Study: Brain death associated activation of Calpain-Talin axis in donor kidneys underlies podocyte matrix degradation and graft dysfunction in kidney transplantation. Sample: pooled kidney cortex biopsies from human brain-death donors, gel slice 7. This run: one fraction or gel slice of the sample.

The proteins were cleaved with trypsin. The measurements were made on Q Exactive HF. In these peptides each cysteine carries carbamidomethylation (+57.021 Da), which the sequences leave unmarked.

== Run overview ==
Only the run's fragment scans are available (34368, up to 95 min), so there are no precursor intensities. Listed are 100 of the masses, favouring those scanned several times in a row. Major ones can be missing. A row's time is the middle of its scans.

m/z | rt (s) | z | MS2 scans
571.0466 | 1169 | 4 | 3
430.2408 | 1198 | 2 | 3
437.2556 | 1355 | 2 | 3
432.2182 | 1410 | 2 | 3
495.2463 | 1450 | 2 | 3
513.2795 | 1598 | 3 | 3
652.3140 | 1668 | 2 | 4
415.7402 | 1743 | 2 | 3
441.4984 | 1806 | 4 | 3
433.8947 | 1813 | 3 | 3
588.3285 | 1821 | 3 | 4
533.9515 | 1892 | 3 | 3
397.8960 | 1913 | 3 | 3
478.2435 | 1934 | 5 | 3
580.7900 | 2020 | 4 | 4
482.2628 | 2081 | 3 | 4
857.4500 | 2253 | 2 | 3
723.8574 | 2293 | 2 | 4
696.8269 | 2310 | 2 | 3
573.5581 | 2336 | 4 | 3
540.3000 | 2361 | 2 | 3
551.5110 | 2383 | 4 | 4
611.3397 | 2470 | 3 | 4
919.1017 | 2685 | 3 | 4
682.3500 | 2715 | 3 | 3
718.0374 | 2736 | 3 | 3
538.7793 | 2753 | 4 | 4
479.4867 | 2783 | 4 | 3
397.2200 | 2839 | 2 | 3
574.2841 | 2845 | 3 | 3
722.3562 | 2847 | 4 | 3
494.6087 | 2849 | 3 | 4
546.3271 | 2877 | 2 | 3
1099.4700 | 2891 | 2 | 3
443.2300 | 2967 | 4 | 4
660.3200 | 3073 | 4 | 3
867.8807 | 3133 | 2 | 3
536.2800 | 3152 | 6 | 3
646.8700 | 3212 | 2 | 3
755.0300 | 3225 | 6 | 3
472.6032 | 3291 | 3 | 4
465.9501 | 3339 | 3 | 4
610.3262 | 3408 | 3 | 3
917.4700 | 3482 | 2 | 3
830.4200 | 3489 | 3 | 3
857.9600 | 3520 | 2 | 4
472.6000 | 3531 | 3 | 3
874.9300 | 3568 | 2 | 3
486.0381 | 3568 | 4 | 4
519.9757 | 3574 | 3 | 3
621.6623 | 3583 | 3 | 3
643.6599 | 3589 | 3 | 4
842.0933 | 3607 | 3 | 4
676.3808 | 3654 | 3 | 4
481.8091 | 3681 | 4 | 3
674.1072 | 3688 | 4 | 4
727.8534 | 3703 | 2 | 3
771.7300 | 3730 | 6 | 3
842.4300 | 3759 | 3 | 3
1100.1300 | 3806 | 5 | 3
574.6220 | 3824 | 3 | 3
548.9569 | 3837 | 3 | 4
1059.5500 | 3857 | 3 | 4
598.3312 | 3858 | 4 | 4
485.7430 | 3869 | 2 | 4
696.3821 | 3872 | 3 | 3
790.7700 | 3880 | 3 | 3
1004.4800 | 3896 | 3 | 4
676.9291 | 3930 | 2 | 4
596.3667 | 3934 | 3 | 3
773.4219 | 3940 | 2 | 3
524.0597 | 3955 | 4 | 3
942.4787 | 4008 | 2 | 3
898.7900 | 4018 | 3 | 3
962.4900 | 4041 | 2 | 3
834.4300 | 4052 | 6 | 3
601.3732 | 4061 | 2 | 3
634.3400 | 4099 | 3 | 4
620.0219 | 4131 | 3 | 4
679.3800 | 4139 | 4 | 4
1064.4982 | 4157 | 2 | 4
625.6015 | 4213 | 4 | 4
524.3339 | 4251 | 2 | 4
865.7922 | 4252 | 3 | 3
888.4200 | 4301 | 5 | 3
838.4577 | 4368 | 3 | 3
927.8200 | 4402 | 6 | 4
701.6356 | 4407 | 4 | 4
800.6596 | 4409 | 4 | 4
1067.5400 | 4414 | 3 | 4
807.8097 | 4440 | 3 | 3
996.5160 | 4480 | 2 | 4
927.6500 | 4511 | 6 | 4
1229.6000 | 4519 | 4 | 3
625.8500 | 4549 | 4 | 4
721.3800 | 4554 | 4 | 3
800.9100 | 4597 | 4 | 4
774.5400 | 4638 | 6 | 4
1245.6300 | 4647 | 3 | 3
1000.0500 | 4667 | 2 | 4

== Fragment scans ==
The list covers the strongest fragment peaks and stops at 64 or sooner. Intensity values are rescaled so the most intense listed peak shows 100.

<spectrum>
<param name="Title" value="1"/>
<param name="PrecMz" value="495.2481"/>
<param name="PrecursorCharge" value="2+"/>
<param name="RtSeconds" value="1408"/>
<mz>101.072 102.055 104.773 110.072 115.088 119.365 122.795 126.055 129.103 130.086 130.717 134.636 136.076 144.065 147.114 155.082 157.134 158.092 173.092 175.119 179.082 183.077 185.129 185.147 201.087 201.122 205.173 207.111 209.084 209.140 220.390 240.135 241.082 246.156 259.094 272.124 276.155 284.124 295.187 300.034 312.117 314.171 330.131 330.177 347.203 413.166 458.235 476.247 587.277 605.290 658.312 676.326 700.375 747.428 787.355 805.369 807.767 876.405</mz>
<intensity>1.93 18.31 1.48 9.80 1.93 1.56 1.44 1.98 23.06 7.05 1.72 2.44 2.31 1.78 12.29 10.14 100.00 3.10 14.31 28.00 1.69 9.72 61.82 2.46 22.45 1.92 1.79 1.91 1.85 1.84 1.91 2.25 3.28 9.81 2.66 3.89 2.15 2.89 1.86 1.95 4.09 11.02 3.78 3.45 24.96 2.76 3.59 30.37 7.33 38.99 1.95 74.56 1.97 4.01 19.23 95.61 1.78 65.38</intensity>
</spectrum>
Ranked matches: {"LAEAEETAR": 0.99}
From: Cell cycle and apoptosis regulator protein 2 (CCAR2, Q8N163)
Marked peaks:
  102.055 imm. E
  155.082 int(TA-H2O)
  157.134 a(2)
  158.092 y(1)-NH3
  173.092 int(TA)
  175.119 y(1)
  183.077 int(AE-H2O)
  185.129 b(2)
  201.087 int(AE)
  241.082 int(EE-H2O)
  246.156 y(2)
  259.094 int(EE)
  272.124 int(AEA)
  312.117 int(EAE-H2O)
  314.171 b(3)
  330.131 int(EAE)
  330.177 y(3)-NH3
  347.203 y(3)
  458.235 y(4)-H2O
  476.247 y(4)
  587.277 y(5)-H2O
  605.290 y(5)
  658.312 y(6)-H2O
  676.326 y(6)
  787.355 y(7)-H2O
  805.369 y(7)
  876.405 y(8)

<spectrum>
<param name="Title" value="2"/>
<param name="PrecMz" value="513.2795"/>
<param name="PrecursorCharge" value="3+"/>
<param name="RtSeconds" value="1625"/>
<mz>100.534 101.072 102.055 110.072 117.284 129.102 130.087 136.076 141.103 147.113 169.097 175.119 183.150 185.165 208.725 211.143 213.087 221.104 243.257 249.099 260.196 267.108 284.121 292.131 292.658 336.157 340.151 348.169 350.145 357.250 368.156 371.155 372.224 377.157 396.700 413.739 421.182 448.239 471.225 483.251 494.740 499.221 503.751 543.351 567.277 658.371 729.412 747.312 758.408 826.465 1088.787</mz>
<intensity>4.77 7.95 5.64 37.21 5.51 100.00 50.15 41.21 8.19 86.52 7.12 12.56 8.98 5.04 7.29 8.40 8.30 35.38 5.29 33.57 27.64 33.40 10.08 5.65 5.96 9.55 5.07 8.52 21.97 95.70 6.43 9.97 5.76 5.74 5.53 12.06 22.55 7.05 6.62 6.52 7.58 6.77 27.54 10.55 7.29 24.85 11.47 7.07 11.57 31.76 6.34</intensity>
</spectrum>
Ranked matches: {"KKDPDQPADSVPLK": 0.99}
From: Cadherin-16 (CDH16, O75309)
Marked peaks:
  101.072 imm. Q
  129.102 b(2)^2
  130.087 y(1)-NH3
  141.103 int(PA-CO)
  147.113 y(1)
  169.097 int(PA)
  183.150 int(PL-CO)
  211.143 int(PL)
  213.087 int(DP)
  260.196 y(2)
  292.658 b(5)^2
  348.169 b(6)-NH3^2
  357.250 y(3)
  371.155 int(PADS)
  372.224 b(3)
  396.700 b(7)-NH3^2
  413.739 y(8)^2
  543.351 y(5)
  567.277 b(5)-NH3
  658.371 y(6)
  729.412 y(7)
  826.465 y(8)

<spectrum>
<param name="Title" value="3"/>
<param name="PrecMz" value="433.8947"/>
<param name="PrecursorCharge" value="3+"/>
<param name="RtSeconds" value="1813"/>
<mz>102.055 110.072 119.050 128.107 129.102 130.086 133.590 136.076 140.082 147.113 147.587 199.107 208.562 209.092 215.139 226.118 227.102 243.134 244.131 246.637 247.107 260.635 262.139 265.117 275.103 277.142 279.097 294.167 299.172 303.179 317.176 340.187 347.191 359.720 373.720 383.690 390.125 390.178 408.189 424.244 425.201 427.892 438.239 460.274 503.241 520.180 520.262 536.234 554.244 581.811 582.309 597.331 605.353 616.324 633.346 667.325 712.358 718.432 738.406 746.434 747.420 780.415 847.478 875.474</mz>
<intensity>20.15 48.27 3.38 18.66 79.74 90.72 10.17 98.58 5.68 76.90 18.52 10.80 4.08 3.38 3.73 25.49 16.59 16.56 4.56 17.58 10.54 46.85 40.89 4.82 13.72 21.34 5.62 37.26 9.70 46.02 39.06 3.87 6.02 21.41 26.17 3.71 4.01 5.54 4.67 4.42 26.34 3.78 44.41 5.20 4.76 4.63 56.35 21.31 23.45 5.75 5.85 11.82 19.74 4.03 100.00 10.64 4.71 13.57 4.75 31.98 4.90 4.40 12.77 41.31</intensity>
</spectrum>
Ranked matches: {"HRPELIEYDK": 0.99}
From: Alpha-actinin-4 (ACTN4, O43707)
Marked peaks:
  102.055 imm. E
  110.072 imm. H
  129.102 y(1)-H2O
  130.086 y(1)-NH3
  136.076 imm. Y
  147.113 y(1)
  147.587 b(2)^2
  199.107 int(PE-CO)
  209.092 int(PE-H2O)
  215.139 int(EL-CO)
  227.102 int(PE)
  243.134 int(EL)
  244.131 y(2)-H2O
  260.635 b(4)^2
  262.139 y(2)
  277.142 b(2)-NH3
  279.097 int(YD)
  294.167 b(2)
  317.176 b(5)^2
  340.187 int(PEL)
  373.720 b(6)^2
  425.201 y(3)
  427.892 p-H2O^3
  438.239 b(7)^2
  503.241 b(4)-NH3
  520.262 b(4)
  536.234 y(4)-H2O
  554.244 y(4)
  581.811 y(9)^2
  582.309 int(PELIE)
  605.353 a(5)
  616.324 b(5)-NH3
  633.346 b(5)
  667.325 y(5)
  718.432 a(6)
  746.434 b(6)
  780.415 y(6)
  847.478 a(7)
  875.474 b(7)

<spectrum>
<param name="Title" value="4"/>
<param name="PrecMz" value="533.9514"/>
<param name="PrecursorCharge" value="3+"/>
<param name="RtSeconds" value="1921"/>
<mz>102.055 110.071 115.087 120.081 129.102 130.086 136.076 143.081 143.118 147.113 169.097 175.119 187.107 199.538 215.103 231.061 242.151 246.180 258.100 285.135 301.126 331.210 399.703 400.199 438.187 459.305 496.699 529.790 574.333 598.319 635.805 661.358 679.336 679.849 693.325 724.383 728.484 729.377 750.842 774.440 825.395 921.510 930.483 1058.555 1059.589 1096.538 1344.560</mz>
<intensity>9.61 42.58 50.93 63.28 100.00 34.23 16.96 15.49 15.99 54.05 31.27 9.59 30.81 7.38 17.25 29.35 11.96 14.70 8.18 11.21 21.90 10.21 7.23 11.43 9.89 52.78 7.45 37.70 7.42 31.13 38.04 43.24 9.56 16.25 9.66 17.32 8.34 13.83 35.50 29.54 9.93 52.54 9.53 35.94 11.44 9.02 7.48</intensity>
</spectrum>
Ranked matches: {"AAVYHHFISDGVRK": 0.99}
From: Complement C3 (C3, P01024)
Marked peaks:
  110.071 imm. H
  115.087 a(2)
  120.081 imm. F
  129.102 y(1)-H2O
  130.086 y(1)-NH3
  136.076 imm. Y
  143.081 b(2)
  147.113 y(1)
  242.151 b(3)
  285.135 int(HF)
  301.126 int(YH)
  400.199 int(VYH)
  438.187 int(YHH)
  459.305 y(4)
  529.790 y(9)^2
  574.333 y(5)
  598.319 y(10)^2
  661.358 y(6)
  679.336 b(6)
  679.849 y(11)^2
  729.377 y(12)^2
  774.440 y(7)
  921.510 y(8)
  1058.555 y(9)

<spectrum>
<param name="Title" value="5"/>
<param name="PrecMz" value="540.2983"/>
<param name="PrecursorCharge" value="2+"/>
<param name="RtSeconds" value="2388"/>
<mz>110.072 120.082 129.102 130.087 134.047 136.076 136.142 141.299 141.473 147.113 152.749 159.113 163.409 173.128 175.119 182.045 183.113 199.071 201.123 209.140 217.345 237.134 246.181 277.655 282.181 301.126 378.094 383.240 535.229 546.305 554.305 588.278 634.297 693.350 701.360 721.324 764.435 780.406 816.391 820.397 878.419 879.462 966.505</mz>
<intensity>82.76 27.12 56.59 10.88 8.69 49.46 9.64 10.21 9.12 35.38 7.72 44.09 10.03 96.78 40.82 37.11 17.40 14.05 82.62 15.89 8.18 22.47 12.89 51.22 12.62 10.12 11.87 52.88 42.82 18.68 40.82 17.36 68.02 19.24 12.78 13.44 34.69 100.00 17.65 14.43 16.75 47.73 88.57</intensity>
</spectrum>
Ranked matches: {"ISVSFYHVK": 0.99}
From: Eukaryotic translation initiation factor 3 subunit B (EIF3B, P55884)
Marked peaks:
  110.072 imm. H
  120.082 imm. F
  129.102 y(1)-H2O
  130.087 y(1)-NH3
  136.076 imm. Y
  147.113 y(1)
  173.128 a(2)
  183.113 b(2)-H2O
  201.123 b(2)
  209.140 int(HV-CO)
  237.134 int(HV)
  246.181 y(2)
  282.181 b(3)-H2O
  383.240 y(3)
  535.229 int(SFYH)
  546.305 y(4)
  780.406 y(6)
  879.462 y(7)
  966.505 y(8)

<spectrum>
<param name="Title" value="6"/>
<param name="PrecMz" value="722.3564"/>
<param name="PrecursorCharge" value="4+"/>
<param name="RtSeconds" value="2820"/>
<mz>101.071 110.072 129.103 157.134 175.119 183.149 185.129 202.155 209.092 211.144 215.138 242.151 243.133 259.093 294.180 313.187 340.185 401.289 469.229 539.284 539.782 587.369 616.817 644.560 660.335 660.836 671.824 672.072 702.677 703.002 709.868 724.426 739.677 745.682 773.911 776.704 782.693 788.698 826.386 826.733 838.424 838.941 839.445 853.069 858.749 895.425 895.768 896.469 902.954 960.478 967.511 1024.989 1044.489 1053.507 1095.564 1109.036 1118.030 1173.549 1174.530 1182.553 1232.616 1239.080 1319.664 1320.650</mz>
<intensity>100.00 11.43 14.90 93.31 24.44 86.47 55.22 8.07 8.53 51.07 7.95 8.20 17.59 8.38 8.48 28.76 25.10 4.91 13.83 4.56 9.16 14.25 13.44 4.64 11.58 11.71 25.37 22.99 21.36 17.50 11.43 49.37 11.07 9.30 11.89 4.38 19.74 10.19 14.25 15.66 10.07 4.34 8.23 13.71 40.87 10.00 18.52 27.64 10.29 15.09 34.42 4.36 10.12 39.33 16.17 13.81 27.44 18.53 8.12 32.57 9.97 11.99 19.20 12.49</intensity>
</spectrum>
Ranked matches: {"ALQPLEEGEDEEKVSHQAGDHWLIR": 0.99}
From: Major vault protein (MVP, Q14764)
Marked peaks:
  101.071 imm. Q
  110.072 imm. H
  157.134 a(2)
  175.119 y(1)
  183.149 int(PL-CO)
  185.129 b(2)
  211.144 int(PL)
  215.138 int(LE-CO)
  242.151 y(5)^3
  243.133 int(LE)
  259.093 int(EE)
  313.187 b(3)
  340.185 int(PLE)
  401.289 y(3)
  469.229 int(PLEE)
  539.284 y(9)-H2O^2
  539.782 y(9)-NH3^2
  587.369 y(4)
  616.817 y(10)^2
  660.335 y(11)^2
  660.836 y(11)^2 iso1
  702.677 y(18)^3
  709.868 y(12)^2
  724.426 y(5)
  745.682 y(19)^3
  773.911 y(13)^2
  788.698 y(20)^3
  826.386 y(21)^3
  838.424 b(8)
  839.445 y(6)
  858.749 y(22)^3
  896.469 y(7)
  902.954 y(15)^2
  960.478 y(16)^2
  967.511 y(8)
  1024.989 y(17)^2
  1044.489 y(18)-H2O^2
  1053.507 y(18)^2
  1095.564 y(9)
  1109.036 y(19)-H2O^2
  1118.030 y(19)^2
  1173.549 y(20)-H2O^2
  1182.553 y(20)^2
  1232.616 y(10)
  1239.080 y(21)^2
  1319.664 y(11)

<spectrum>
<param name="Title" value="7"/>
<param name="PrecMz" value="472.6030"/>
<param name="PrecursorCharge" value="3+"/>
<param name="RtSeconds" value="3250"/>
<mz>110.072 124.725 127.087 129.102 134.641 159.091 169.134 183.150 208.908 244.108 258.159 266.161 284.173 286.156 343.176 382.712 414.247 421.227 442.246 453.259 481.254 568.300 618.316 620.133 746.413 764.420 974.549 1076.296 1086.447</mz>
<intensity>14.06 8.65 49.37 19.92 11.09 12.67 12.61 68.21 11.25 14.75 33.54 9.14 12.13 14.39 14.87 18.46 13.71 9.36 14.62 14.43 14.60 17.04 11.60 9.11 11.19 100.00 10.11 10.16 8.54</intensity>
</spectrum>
Ranked matches: {"VWGVPIPVFHHK": 0.99}
From: Isoleucine--tRNA ligase, mitochondrial (IARS2, Q9NSE4)
Marked peaks:
  110.072 imm. H
  129.102 y(1)-H2O
  159.091 imm. W
  244.108 int(WG)
  258.159 a(2)
  266.161 y(2)-H2O
  284.173 y(2)
  286.156 b(2)
  343.176 b(3)
  382.712 y(6)^2
  414.247 a(4)
  421.227 y(3)
  442.246 b(4)
  481.254 int(PVFH)
  568.300 y(4)
  618.316 int(PVFHH)
  764.420 y(6)
  974.549 y(8)

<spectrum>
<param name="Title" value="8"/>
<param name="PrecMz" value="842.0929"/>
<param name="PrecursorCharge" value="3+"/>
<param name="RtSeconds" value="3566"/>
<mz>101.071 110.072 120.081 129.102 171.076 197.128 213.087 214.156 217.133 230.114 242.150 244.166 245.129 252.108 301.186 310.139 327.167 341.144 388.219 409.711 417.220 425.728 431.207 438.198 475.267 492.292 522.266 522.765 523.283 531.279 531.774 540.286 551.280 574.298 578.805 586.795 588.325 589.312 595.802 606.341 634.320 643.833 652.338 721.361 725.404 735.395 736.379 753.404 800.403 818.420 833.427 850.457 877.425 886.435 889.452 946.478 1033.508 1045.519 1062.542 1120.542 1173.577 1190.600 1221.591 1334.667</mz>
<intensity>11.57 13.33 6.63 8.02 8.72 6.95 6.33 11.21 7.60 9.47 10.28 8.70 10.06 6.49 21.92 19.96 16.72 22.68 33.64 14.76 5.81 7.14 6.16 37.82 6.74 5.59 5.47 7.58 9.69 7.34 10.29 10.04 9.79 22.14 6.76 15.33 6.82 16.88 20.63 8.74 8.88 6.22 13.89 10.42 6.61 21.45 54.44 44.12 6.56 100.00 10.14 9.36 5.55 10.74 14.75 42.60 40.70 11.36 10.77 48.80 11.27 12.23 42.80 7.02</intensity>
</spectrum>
Ranked matches: {"QLLHNFPPDQLTSSGAPFWSGPK": 0.99}
From: Ubiquitin-like modifier-activating enzyme 1 (UBA1, P22314)
Marked peaks:
  101.071 a(1)
  110.072 imm. H
  120.081 imm. F
  129.102 y(1)-H2O
  213.087 int(PD)
  214.156 a(2)
  217.133 int(FP-CO)
  242.150 b(2)
  244.166 y(2)
  245.129 int(FP)
  252.108 int(HN)
  301.186 y(3)
  310.139 int(PPD)
  341.144 int(PDQ)
  388.219 y(4)
  409.711 y(7)^2
  417.220 b(7)-NH3^2
  425.728 b(7)^2
  431.207 int(PFW)
  438.198 int(PPDQ)
  475.267 b(4)-NH3
  492.292 b(4)
  522.765 b(9)-H2O^2
  531.774 b(9)^2
  551.280 int(PPDQL)
  574.298 y(5)
  586.795 b(10)-H2O^2
  588.325 b(5)-H2O
  589.312 b(5)-NH3
  595.802 b(10)^2
  606.341 b(5)
  643.833 b(11)-NH3^2
  652.338 b(11)^2
  721.361 y(6)
  735.395 b(6)-H2O
  736.379 b(6)-NH3
  753.404 b(6)
  800.403 y(7)-H2O
  818.420 y(7)
  833.427 b(7)-NH3
  850.457 b(7)
  877.425 y(17)-H2O^2
  886.435 y(17)^2
  889.452 y(8)
  946.478 y(9)
  1033.508 y(10)
  1045.519 b(9)-NH3
  1062.542 b(9)
  1120.542 y(11)
  1173.577 b(10)-NH3
  1190.600 b(10)
  1221.591 y(12)
  1334.667 y(13)

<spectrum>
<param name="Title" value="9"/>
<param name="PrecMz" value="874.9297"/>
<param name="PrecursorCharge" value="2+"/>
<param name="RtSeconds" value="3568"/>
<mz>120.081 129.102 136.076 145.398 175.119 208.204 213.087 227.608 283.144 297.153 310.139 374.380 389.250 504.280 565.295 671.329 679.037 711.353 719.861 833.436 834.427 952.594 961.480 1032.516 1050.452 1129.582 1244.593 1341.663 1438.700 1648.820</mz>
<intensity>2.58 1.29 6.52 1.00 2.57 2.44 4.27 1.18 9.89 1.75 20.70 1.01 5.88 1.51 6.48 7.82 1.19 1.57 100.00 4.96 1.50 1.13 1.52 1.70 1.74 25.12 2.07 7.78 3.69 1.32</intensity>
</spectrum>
Ranked matches: {"FYPPDPAQLSEDITR": 0.99}
From: Band 4.1-like protein 3 (EPB41L3, Q9Y2J2)
Marked peaks:
  120.081 imm. F
  136.076 imm. Y
  175.119 y(1)
  213.087 int(PD)
  283.144 a(2)
  297.153 int(PAQ)
  310.139 int(PPD)
  389.250 y(3)
  504.280 y(4)
  565.295 y(10)^2
  671.329 y(12)^2
  711.353 y(13)-NH3^2
  719.861 y(13)^2
  833.436 y(7)
  1129.582 y(10)
  1341.663 y(12)
  1438.700 y(13)

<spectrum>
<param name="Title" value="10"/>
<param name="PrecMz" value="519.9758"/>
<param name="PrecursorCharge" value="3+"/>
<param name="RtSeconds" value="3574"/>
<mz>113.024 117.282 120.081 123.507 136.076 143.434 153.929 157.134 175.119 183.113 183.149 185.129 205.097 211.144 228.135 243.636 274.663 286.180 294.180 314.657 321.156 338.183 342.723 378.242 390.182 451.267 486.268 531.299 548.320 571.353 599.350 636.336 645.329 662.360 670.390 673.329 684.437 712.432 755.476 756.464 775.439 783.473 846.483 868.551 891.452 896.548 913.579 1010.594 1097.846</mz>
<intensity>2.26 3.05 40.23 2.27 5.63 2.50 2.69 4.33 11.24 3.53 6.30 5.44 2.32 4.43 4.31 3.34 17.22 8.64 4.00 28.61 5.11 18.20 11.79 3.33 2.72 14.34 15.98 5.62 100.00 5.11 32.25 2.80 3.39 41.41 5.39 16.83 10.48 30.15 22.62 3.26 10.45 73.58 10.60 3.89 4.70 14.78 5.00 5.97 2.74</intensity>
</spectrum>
Ranked matches: {"TIRDIIALNPLYR": 0.99}
From: Lon protease homolog, mitochondrial (LONP1, P36776)
Marked peaks:
  136.076 imm. Y
  157.134 int(IA-CO)
  175.119 y(1)
  183.149 int(PL-CO)
  185.129 int(IA)
  211.144 int(PL)
  228.135 int(LN)
  243.636 b(4)^2
  274.663 y(4)^2
  321.156 y(2)-NH3
  338.183 y(2)
  451.267 y(3)
  486.268 b(4)
  531.299 y(4)-NH3
  548.320 y(4)
  571.353 a(5)
  599.350 b(5)
  645.329 y(5)-NH3
  662.360 y(5)
  684.437 a(6)
  712.432 b(6)
  755.476 a(7)
  775.439 y(6)
  783.473 b(7)
  846.483 y(7)
  896.548 b(8)
  1010.594 b(9)

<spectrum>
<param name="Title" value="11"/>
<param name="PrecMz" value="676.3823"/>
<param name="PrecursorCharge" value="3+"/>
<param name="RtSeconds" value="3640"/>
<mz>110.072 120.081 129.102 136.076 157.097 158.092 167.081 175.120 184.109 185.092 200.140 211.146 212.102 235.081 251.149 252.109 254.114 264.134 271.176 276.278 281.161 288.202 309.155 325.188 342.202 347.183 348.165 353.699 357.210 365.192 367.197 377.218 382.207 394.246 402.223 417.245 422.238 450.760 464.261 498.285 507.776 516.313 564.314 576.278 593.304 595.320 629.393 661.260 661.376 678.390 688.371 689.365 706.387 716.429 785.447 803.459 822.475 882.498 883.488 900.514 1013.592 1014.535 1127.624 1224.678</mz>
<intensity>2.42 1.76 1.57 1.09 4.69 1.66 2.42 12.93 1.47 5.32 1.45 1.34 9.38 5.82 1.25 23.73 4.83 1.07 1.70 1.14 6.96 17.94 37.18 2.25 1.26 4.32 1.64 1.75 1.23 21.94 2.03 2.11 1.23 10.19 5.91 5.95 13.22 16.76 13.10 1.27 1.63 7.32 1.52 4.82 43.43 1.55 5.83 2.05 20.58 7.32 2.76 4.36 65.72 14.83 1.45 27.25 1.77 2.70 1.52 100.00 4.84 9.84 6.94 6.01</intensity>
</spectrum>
Ranked matches: {"NHLVEIPPNLPSSLVELR": 0.99}
From: Biglycan (BGN, P21810)
Marked peaks:
  110.072 imm. H
  157.097 int(PS-CO)
  158.092 y(1)-NH3
  167.081 int(PS-H2O)
  175.120 y(1)
  184.109 int(PN-CO)
  185.092 int(PS)
  211.146 int(IP)
  212.102 int(PN)
  235.081 b(2)-NH3
  251.149 int(HL)
  252.109 b(2)
  271.176 y(2)-NH3
  288.202 y(2)
  309.155 int(PPN)
  325.188 int(PNL)
  342.202 int(LVE)
  347.183 b(3)-H2O
  348.165 b(3)-NH3
  353.699 b(6)^2
  365.192 b(3)
  402.223 b(7)^2
  417.245 y(3)
  422.238 int(IPPN)
  450.760 y(8)^2
  464.261 b(4)
  507.776 b(9)^2
  516.313 y(4)
  564.314 b(10)^2
  576.278 b(5)-NH3
  593.304 b(5)
  629.393 y(5)
  661.376 y(12)^2
  678.390 a(6)
  688.371 b(6)-H2O
  689.365 b(6)-NH3
  706.387 b(6)
  716.429 y(6)
  785.447 y(7)-H2O
  803.459 y(7)
  883.488 y(8)-NH3
  900.514 y(8)
  1013.592 y(9)
  1014.535 b(9)
  1127.624 b(10)
  1224.678 b(11)

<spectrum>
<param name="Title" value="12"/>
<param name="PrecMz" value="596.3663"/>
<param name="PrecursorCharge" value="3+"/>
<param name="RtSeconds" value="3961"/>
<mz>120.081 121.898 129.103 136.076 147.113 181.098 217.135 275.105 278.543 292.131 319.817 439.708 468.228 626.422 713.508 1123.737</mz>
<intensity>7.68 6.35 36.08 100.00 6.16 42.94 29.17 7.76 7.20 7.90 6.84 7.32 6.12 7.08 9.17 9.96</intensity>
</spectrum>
Ranked matches: {"YQPFKPLSIGGIIILK": 0.90}
From: 26S proteasome non-ATPase regulatory subunit 1 (PSMD1, Q99460)
Marked peaks:
  120.081 imm. F
  129.103 y(1)-H2O
  136.076 imm. Y
  147.113 y(1)
  275.105 b(2)-NH3
  292.131 b(2)
  626.422 y(12)^2
  1123.737 y(11)

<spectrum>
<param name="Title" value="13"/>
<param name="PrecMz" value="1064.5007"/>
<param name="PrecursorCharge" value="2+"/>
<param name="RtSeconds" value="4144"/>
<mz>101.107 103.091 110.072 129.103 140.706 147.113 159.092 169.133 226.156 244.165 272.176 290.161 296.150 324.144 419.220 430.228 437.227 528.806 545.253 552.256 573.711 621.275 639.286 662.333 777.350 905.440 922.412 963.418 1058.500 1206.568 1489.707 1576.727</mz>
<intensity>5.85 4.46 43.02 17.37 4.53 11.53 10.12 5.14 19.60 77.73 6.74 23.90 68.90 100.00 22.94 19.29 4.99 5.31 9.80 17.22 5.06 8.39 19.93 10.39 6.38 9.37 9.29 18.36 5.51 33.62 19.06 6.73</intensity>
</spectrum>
Ranked matches: {"HWLDSPWPGFFNVDGEPK": 0.99}
From: 2-oxoglutarate dehydrogenase-like, mitochondrial (OGDHL, Q9ULD0)
Marked peaks:
  101.107 imm. K
  110.072 imm. H
  129.103 y(1)-H2O
  147.113 y(1)
  159.092 imm. W
  226.156 y(2)-H2O
  244.165 y(2)
  296.150 a(2)
  324.144 b(2)
  419.220 b(3)-H2O
  430.228 y(4)
  437.227 b(3)
  545.253 y(5)
  552.256 b(4)
  621.275 b(5)-H2O
  639.286 b(5)
  905.440 y(8)
  922.412 b(7)
  1206.568 y(11)
  1489.707 y(13)
  1576.727 y(14)

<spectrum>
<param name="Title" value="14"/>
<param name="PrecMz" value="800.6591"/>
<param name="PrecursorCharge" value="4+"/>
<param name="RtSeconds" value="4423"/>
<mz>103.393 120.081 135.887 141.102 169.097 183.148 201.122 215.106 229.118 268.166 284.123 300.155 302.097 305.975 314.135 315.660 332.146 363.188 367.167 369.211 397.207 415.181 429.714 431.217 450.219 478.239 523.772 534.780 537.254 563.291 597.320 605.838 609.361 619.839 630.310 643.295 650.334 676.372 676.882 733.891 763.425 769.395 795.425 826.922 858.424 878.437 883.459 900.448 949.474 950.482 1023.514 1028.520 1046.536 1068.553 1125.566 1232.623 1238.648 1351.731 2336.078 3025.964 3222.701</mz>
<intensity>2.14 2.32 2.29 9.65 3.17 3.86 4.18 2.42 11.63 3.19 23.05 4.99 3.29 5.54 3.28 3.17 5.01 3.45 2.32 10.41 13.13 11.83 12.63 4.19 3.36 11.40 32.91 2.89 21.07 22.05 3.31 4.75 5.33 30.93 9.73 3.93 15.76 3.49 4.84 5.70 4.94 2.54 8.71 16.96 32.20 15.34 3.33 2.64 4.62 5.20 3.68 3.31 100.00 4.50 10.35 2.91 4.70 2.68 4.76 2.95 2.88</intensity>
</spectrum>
Ranked matches: {"GHHVAQLDPLGILDADLDSSVPADIISSTDK": 0.99}
From: 2-oxoglutarate dehydrogenase complex component E1 (OGDH, Q02218)
Marked peaks:
  141.102 int(PA-CO)
  169.097 int(PA)
  201.122 int(IS)
  229.118 int(LD)
  268.166 int(PLG)
  284.123 int(PAD)
  300.155 int(LDA)
  302.097 int(DAD)
  314.135 b(3)-H2O
  315.660 b(6)^2
  332.146 b(3)
  363.188 y(3)
  397.207 int(PADI)
  415.181 int(LDAD)
  429.714 b(8)^2
  431.217 b(4)
  450.219 y(4)
  478.239 b(9)^2
  523.772 y(10)^2
  534.780 b(10)^2
  537.254 y(5)
  563.291 b(11)^2
  597.320 int(PADIIS)
  609.361 int(PLGILD)
  619.839 b(12)^2
  630.310 b(6)
  650.334 y(6)
  676.372 b(13)^2
  733.891 b(14)^2
  763.425 y(7)
  769.395 b(15)^2
  826.922 b(16)^2
  858.424 b(8)
  878.437 y(8)
  883.459 b(17)^2
  949.474 y(9)
  950.482 y(9) iso1
  1028.520 y(10)-H2O
  1046.536 y(10)
  1068.553 b(10)
  1125.566 b(11)
  1232.623 y(12)
  1238.648 b(12)
  1351.731 b(13)

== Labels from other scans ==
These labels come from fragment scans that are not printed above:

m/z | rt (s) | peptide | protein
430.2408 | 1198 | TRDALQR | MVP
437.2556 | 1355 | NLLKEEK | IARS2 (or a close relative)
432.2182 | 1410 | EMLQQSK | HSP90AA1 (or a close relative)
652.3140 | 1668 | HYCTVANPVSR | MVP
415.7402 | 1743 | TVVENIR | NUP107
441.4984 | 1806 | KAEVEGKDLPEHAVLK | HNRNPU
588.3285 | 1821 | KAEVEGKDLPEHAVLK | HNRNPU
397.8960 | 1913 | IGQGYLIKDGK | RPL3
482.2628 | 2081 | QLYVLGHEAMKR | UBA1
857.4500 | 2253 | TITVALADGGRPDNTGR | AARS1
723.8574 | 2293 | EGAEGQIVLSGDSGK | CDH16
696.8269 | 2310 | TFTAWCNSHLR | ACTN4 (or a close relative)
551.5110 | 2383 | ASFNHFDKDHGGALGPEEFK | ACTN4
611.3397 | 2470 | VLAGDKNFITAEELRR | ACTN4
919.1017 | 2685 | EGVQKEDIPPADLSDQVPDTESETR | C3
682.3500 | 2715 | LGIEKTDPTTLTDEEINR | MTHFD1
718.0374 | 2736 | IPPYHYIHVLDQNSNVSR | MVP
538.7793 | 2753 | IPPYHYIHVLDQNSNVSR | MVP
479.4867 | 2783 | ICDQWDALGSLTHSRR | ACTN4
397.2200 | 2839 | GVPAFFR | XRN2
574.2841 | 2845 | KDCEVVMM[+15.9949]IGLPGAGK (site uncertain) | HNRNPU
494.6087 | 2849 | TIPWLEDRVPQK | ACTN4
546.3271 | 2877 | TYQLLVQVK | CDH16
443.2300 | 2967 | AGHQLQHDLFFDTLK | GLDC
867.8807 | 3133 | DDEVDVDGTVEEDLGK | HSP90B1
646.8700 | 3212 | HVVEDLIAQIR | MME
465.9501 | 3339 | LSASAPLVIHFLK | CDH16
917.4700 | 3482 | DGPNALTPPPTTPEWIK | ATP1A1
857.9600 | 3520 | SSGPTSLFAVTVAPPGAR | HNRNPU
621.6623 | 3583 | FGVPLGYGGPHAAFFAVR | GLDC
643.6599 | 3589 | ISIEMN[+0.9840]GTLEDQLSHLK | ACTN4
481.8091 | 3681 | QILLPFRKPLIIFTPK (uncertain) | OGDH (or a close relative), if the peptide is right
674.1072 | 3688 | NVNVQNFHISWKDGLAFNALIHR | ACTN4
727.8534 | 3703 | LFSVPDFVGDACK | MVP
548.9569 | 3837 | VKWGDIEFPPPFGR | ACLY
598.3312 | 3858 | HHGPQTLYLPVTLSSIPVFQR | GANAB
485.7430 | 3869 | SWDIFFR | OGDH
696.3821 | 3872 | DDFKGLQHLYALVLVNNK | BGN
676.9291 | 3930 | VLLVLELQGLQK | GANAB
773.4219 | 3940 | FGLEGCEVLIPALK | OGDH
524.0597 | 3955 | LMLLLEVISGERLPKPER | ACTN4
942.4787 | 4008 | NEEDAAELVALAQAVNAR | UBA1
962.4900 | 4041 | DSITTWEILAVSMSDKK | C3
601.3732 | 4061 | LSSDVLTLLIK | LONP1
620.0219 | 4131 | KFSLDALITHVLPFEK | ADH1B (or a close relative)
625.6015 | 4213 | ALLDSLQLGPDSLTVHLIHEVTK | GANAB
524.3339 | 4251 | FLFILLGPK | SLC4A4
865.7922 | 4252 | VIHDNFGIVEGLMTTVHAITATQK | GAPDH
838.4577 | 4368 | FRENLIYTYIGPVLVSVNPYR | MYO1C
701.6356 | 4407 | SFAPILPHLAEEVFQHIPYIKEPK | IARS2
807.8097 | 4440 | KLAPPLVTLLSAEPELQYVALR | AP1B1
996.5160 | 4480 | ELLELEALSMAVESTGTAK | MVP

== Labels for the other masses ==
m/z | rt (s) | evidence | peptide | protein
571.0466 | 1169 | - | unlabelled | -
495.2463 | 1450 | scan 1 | LAEAEETAR | CCAR2
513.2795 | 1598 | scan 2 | KKDPDQPADSVPLK | CDH16
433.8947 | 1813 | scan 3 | HRPELIEYDK | ACTN4
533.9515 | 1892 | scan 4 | AAVYHHFISDGVRK | C3
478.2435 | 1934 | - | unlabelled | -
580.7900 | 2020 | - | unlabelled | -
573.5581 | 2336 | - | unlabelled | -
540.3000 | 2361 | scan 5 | ISVSFYHVK | EIF3B
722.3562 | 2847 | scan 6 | ALQPLEEGEDEEKVSHQAGDHWLIR | MVP
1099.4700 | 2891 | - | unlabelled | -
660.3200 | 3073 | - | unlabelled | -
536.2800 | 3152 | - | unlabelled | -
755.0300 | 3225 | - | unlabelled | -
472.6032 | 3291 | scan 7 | VWGVPIPVFHHK | IARS2
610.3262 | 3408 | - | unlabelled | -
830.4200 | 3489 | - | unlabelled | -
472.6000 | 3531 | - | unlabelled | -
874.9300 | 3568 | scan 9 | FYPPDPAQLSEDITR | EPB41L3
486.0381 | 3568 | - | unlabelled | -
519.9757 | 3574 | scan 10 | TIRDIIALNPLYR | LONP1
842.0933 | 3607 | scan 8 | QLLHNFPPDQLTSSGAPFWSGPK | UBA1
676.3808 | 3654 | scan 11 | NHLVEIPPNLPSSLVELR | BGN
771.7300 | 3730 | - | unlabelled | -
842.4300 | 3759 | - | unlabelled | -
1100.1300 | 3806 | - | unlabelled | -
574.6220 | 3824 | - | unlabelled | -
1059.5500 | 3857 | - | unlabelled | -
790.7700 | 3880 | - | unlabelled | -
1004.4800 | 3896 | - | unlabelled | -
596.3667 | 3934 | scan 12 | YQPFKPLSIGGIIILK | PSMD1
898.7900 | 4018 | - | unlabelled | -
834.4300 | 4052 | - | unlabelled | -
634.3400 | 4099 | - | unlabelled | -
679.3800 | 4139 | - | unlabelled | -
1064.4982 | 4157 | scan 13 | HWLDSPWPGFFNVDGEPK | OGDHL
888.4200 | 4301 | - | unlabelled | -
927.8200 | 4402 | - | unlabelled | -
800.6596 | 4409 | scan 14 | GHHVAQLDPLGILDADLDSSVPADIISSTDK | OGDH
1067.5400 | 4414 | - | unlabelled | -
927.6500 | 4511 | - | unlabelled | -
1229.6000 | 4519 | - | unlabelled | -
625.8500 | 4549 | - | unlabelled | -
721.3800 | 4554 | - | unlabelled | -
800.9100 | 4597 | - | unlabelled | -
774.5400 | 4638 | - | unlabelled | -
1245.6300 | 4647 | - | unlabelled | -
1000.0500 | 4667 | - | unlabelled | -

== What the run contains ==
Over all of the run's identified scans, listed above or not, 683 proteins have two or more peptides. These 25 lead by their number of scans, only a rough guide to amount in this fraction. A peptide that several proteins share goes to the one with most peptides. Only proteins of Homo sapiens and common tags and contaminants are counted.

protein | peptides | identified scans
Alpha-actinin-4 (ACTN4, O43707) | 97 | 303
2-oxoglutarate dehydrogenase complex component E1 (OGDH, Q02218) | 73 | 173
Major vault protein (MVP, Q14764) | 68 | 147
Ubiquitin-like modifier-activating enzyme 1 (UBA1, P22314) | 62 | 138
Heterogeneous nuclear ribonucleoprotein U (HNRNPU, Q00839) | 63 | 136
C-1-tetrahydrofolate synthase, cytoplasmic (MTHFD1, P11586) | 74 | 134
Complement C3 (C3, P01024) | 85 | 115
Neutral alpha-glucosidase AB (GANAB, Q14697) | 52 | 111
Isoleucine--tRNA ligase, mitochondrial (IARS2, Q9NSE4) | 57 | 105
Unconventional myosin-Ic (MYO1C, O00159) | 69 | 96
Vinculin (VCL, P18206) | 69 | 94
Sodium/potassium-transporting ATPase subunit alpha-1 (ATP1A1, P05023) | 62 | 94
Staphylococcal nuclease domain-containing protein 1 (SND1, Q7KZF4) | 64 | 90
Lon protease homolog, mitochondrial (LONP1, P36776) | 56 | 85
Kinesin-1 heavy chain (KIF5B, P33176) | 66 | 83
Heat shock 70 kDa protein 4 (HSPA4, P34932) | 65 | 81
2-oxoglutarate dehydrogenase-like, mitochondrial (OGDHL, Q9ULD0) | 46 | 79
Alanine--tRNA ligase, cytoplasmic (AARS1, P49588) | 53 | 76
Clathrin heavy chain 1 (CLTC, Q00610) | 53 | 75
Cadherin-16 (CDH16, O75309) | 30 | 74
ATP-citrate synthase (ACLY, P53396) | 56 | 71
Glycine dehydrogenase (decarboxylating), mitochondrial (GLDC, P23378) | 40 | 66
DNA damage-binding protein 1 (DDB1, Q16531) | 44 | 62
Matrin-3 (MATR3, P43243) | 47 | 58
Angiotensin-converting enzyme 2 (ACE2, Q9BYF1) | 27 | 56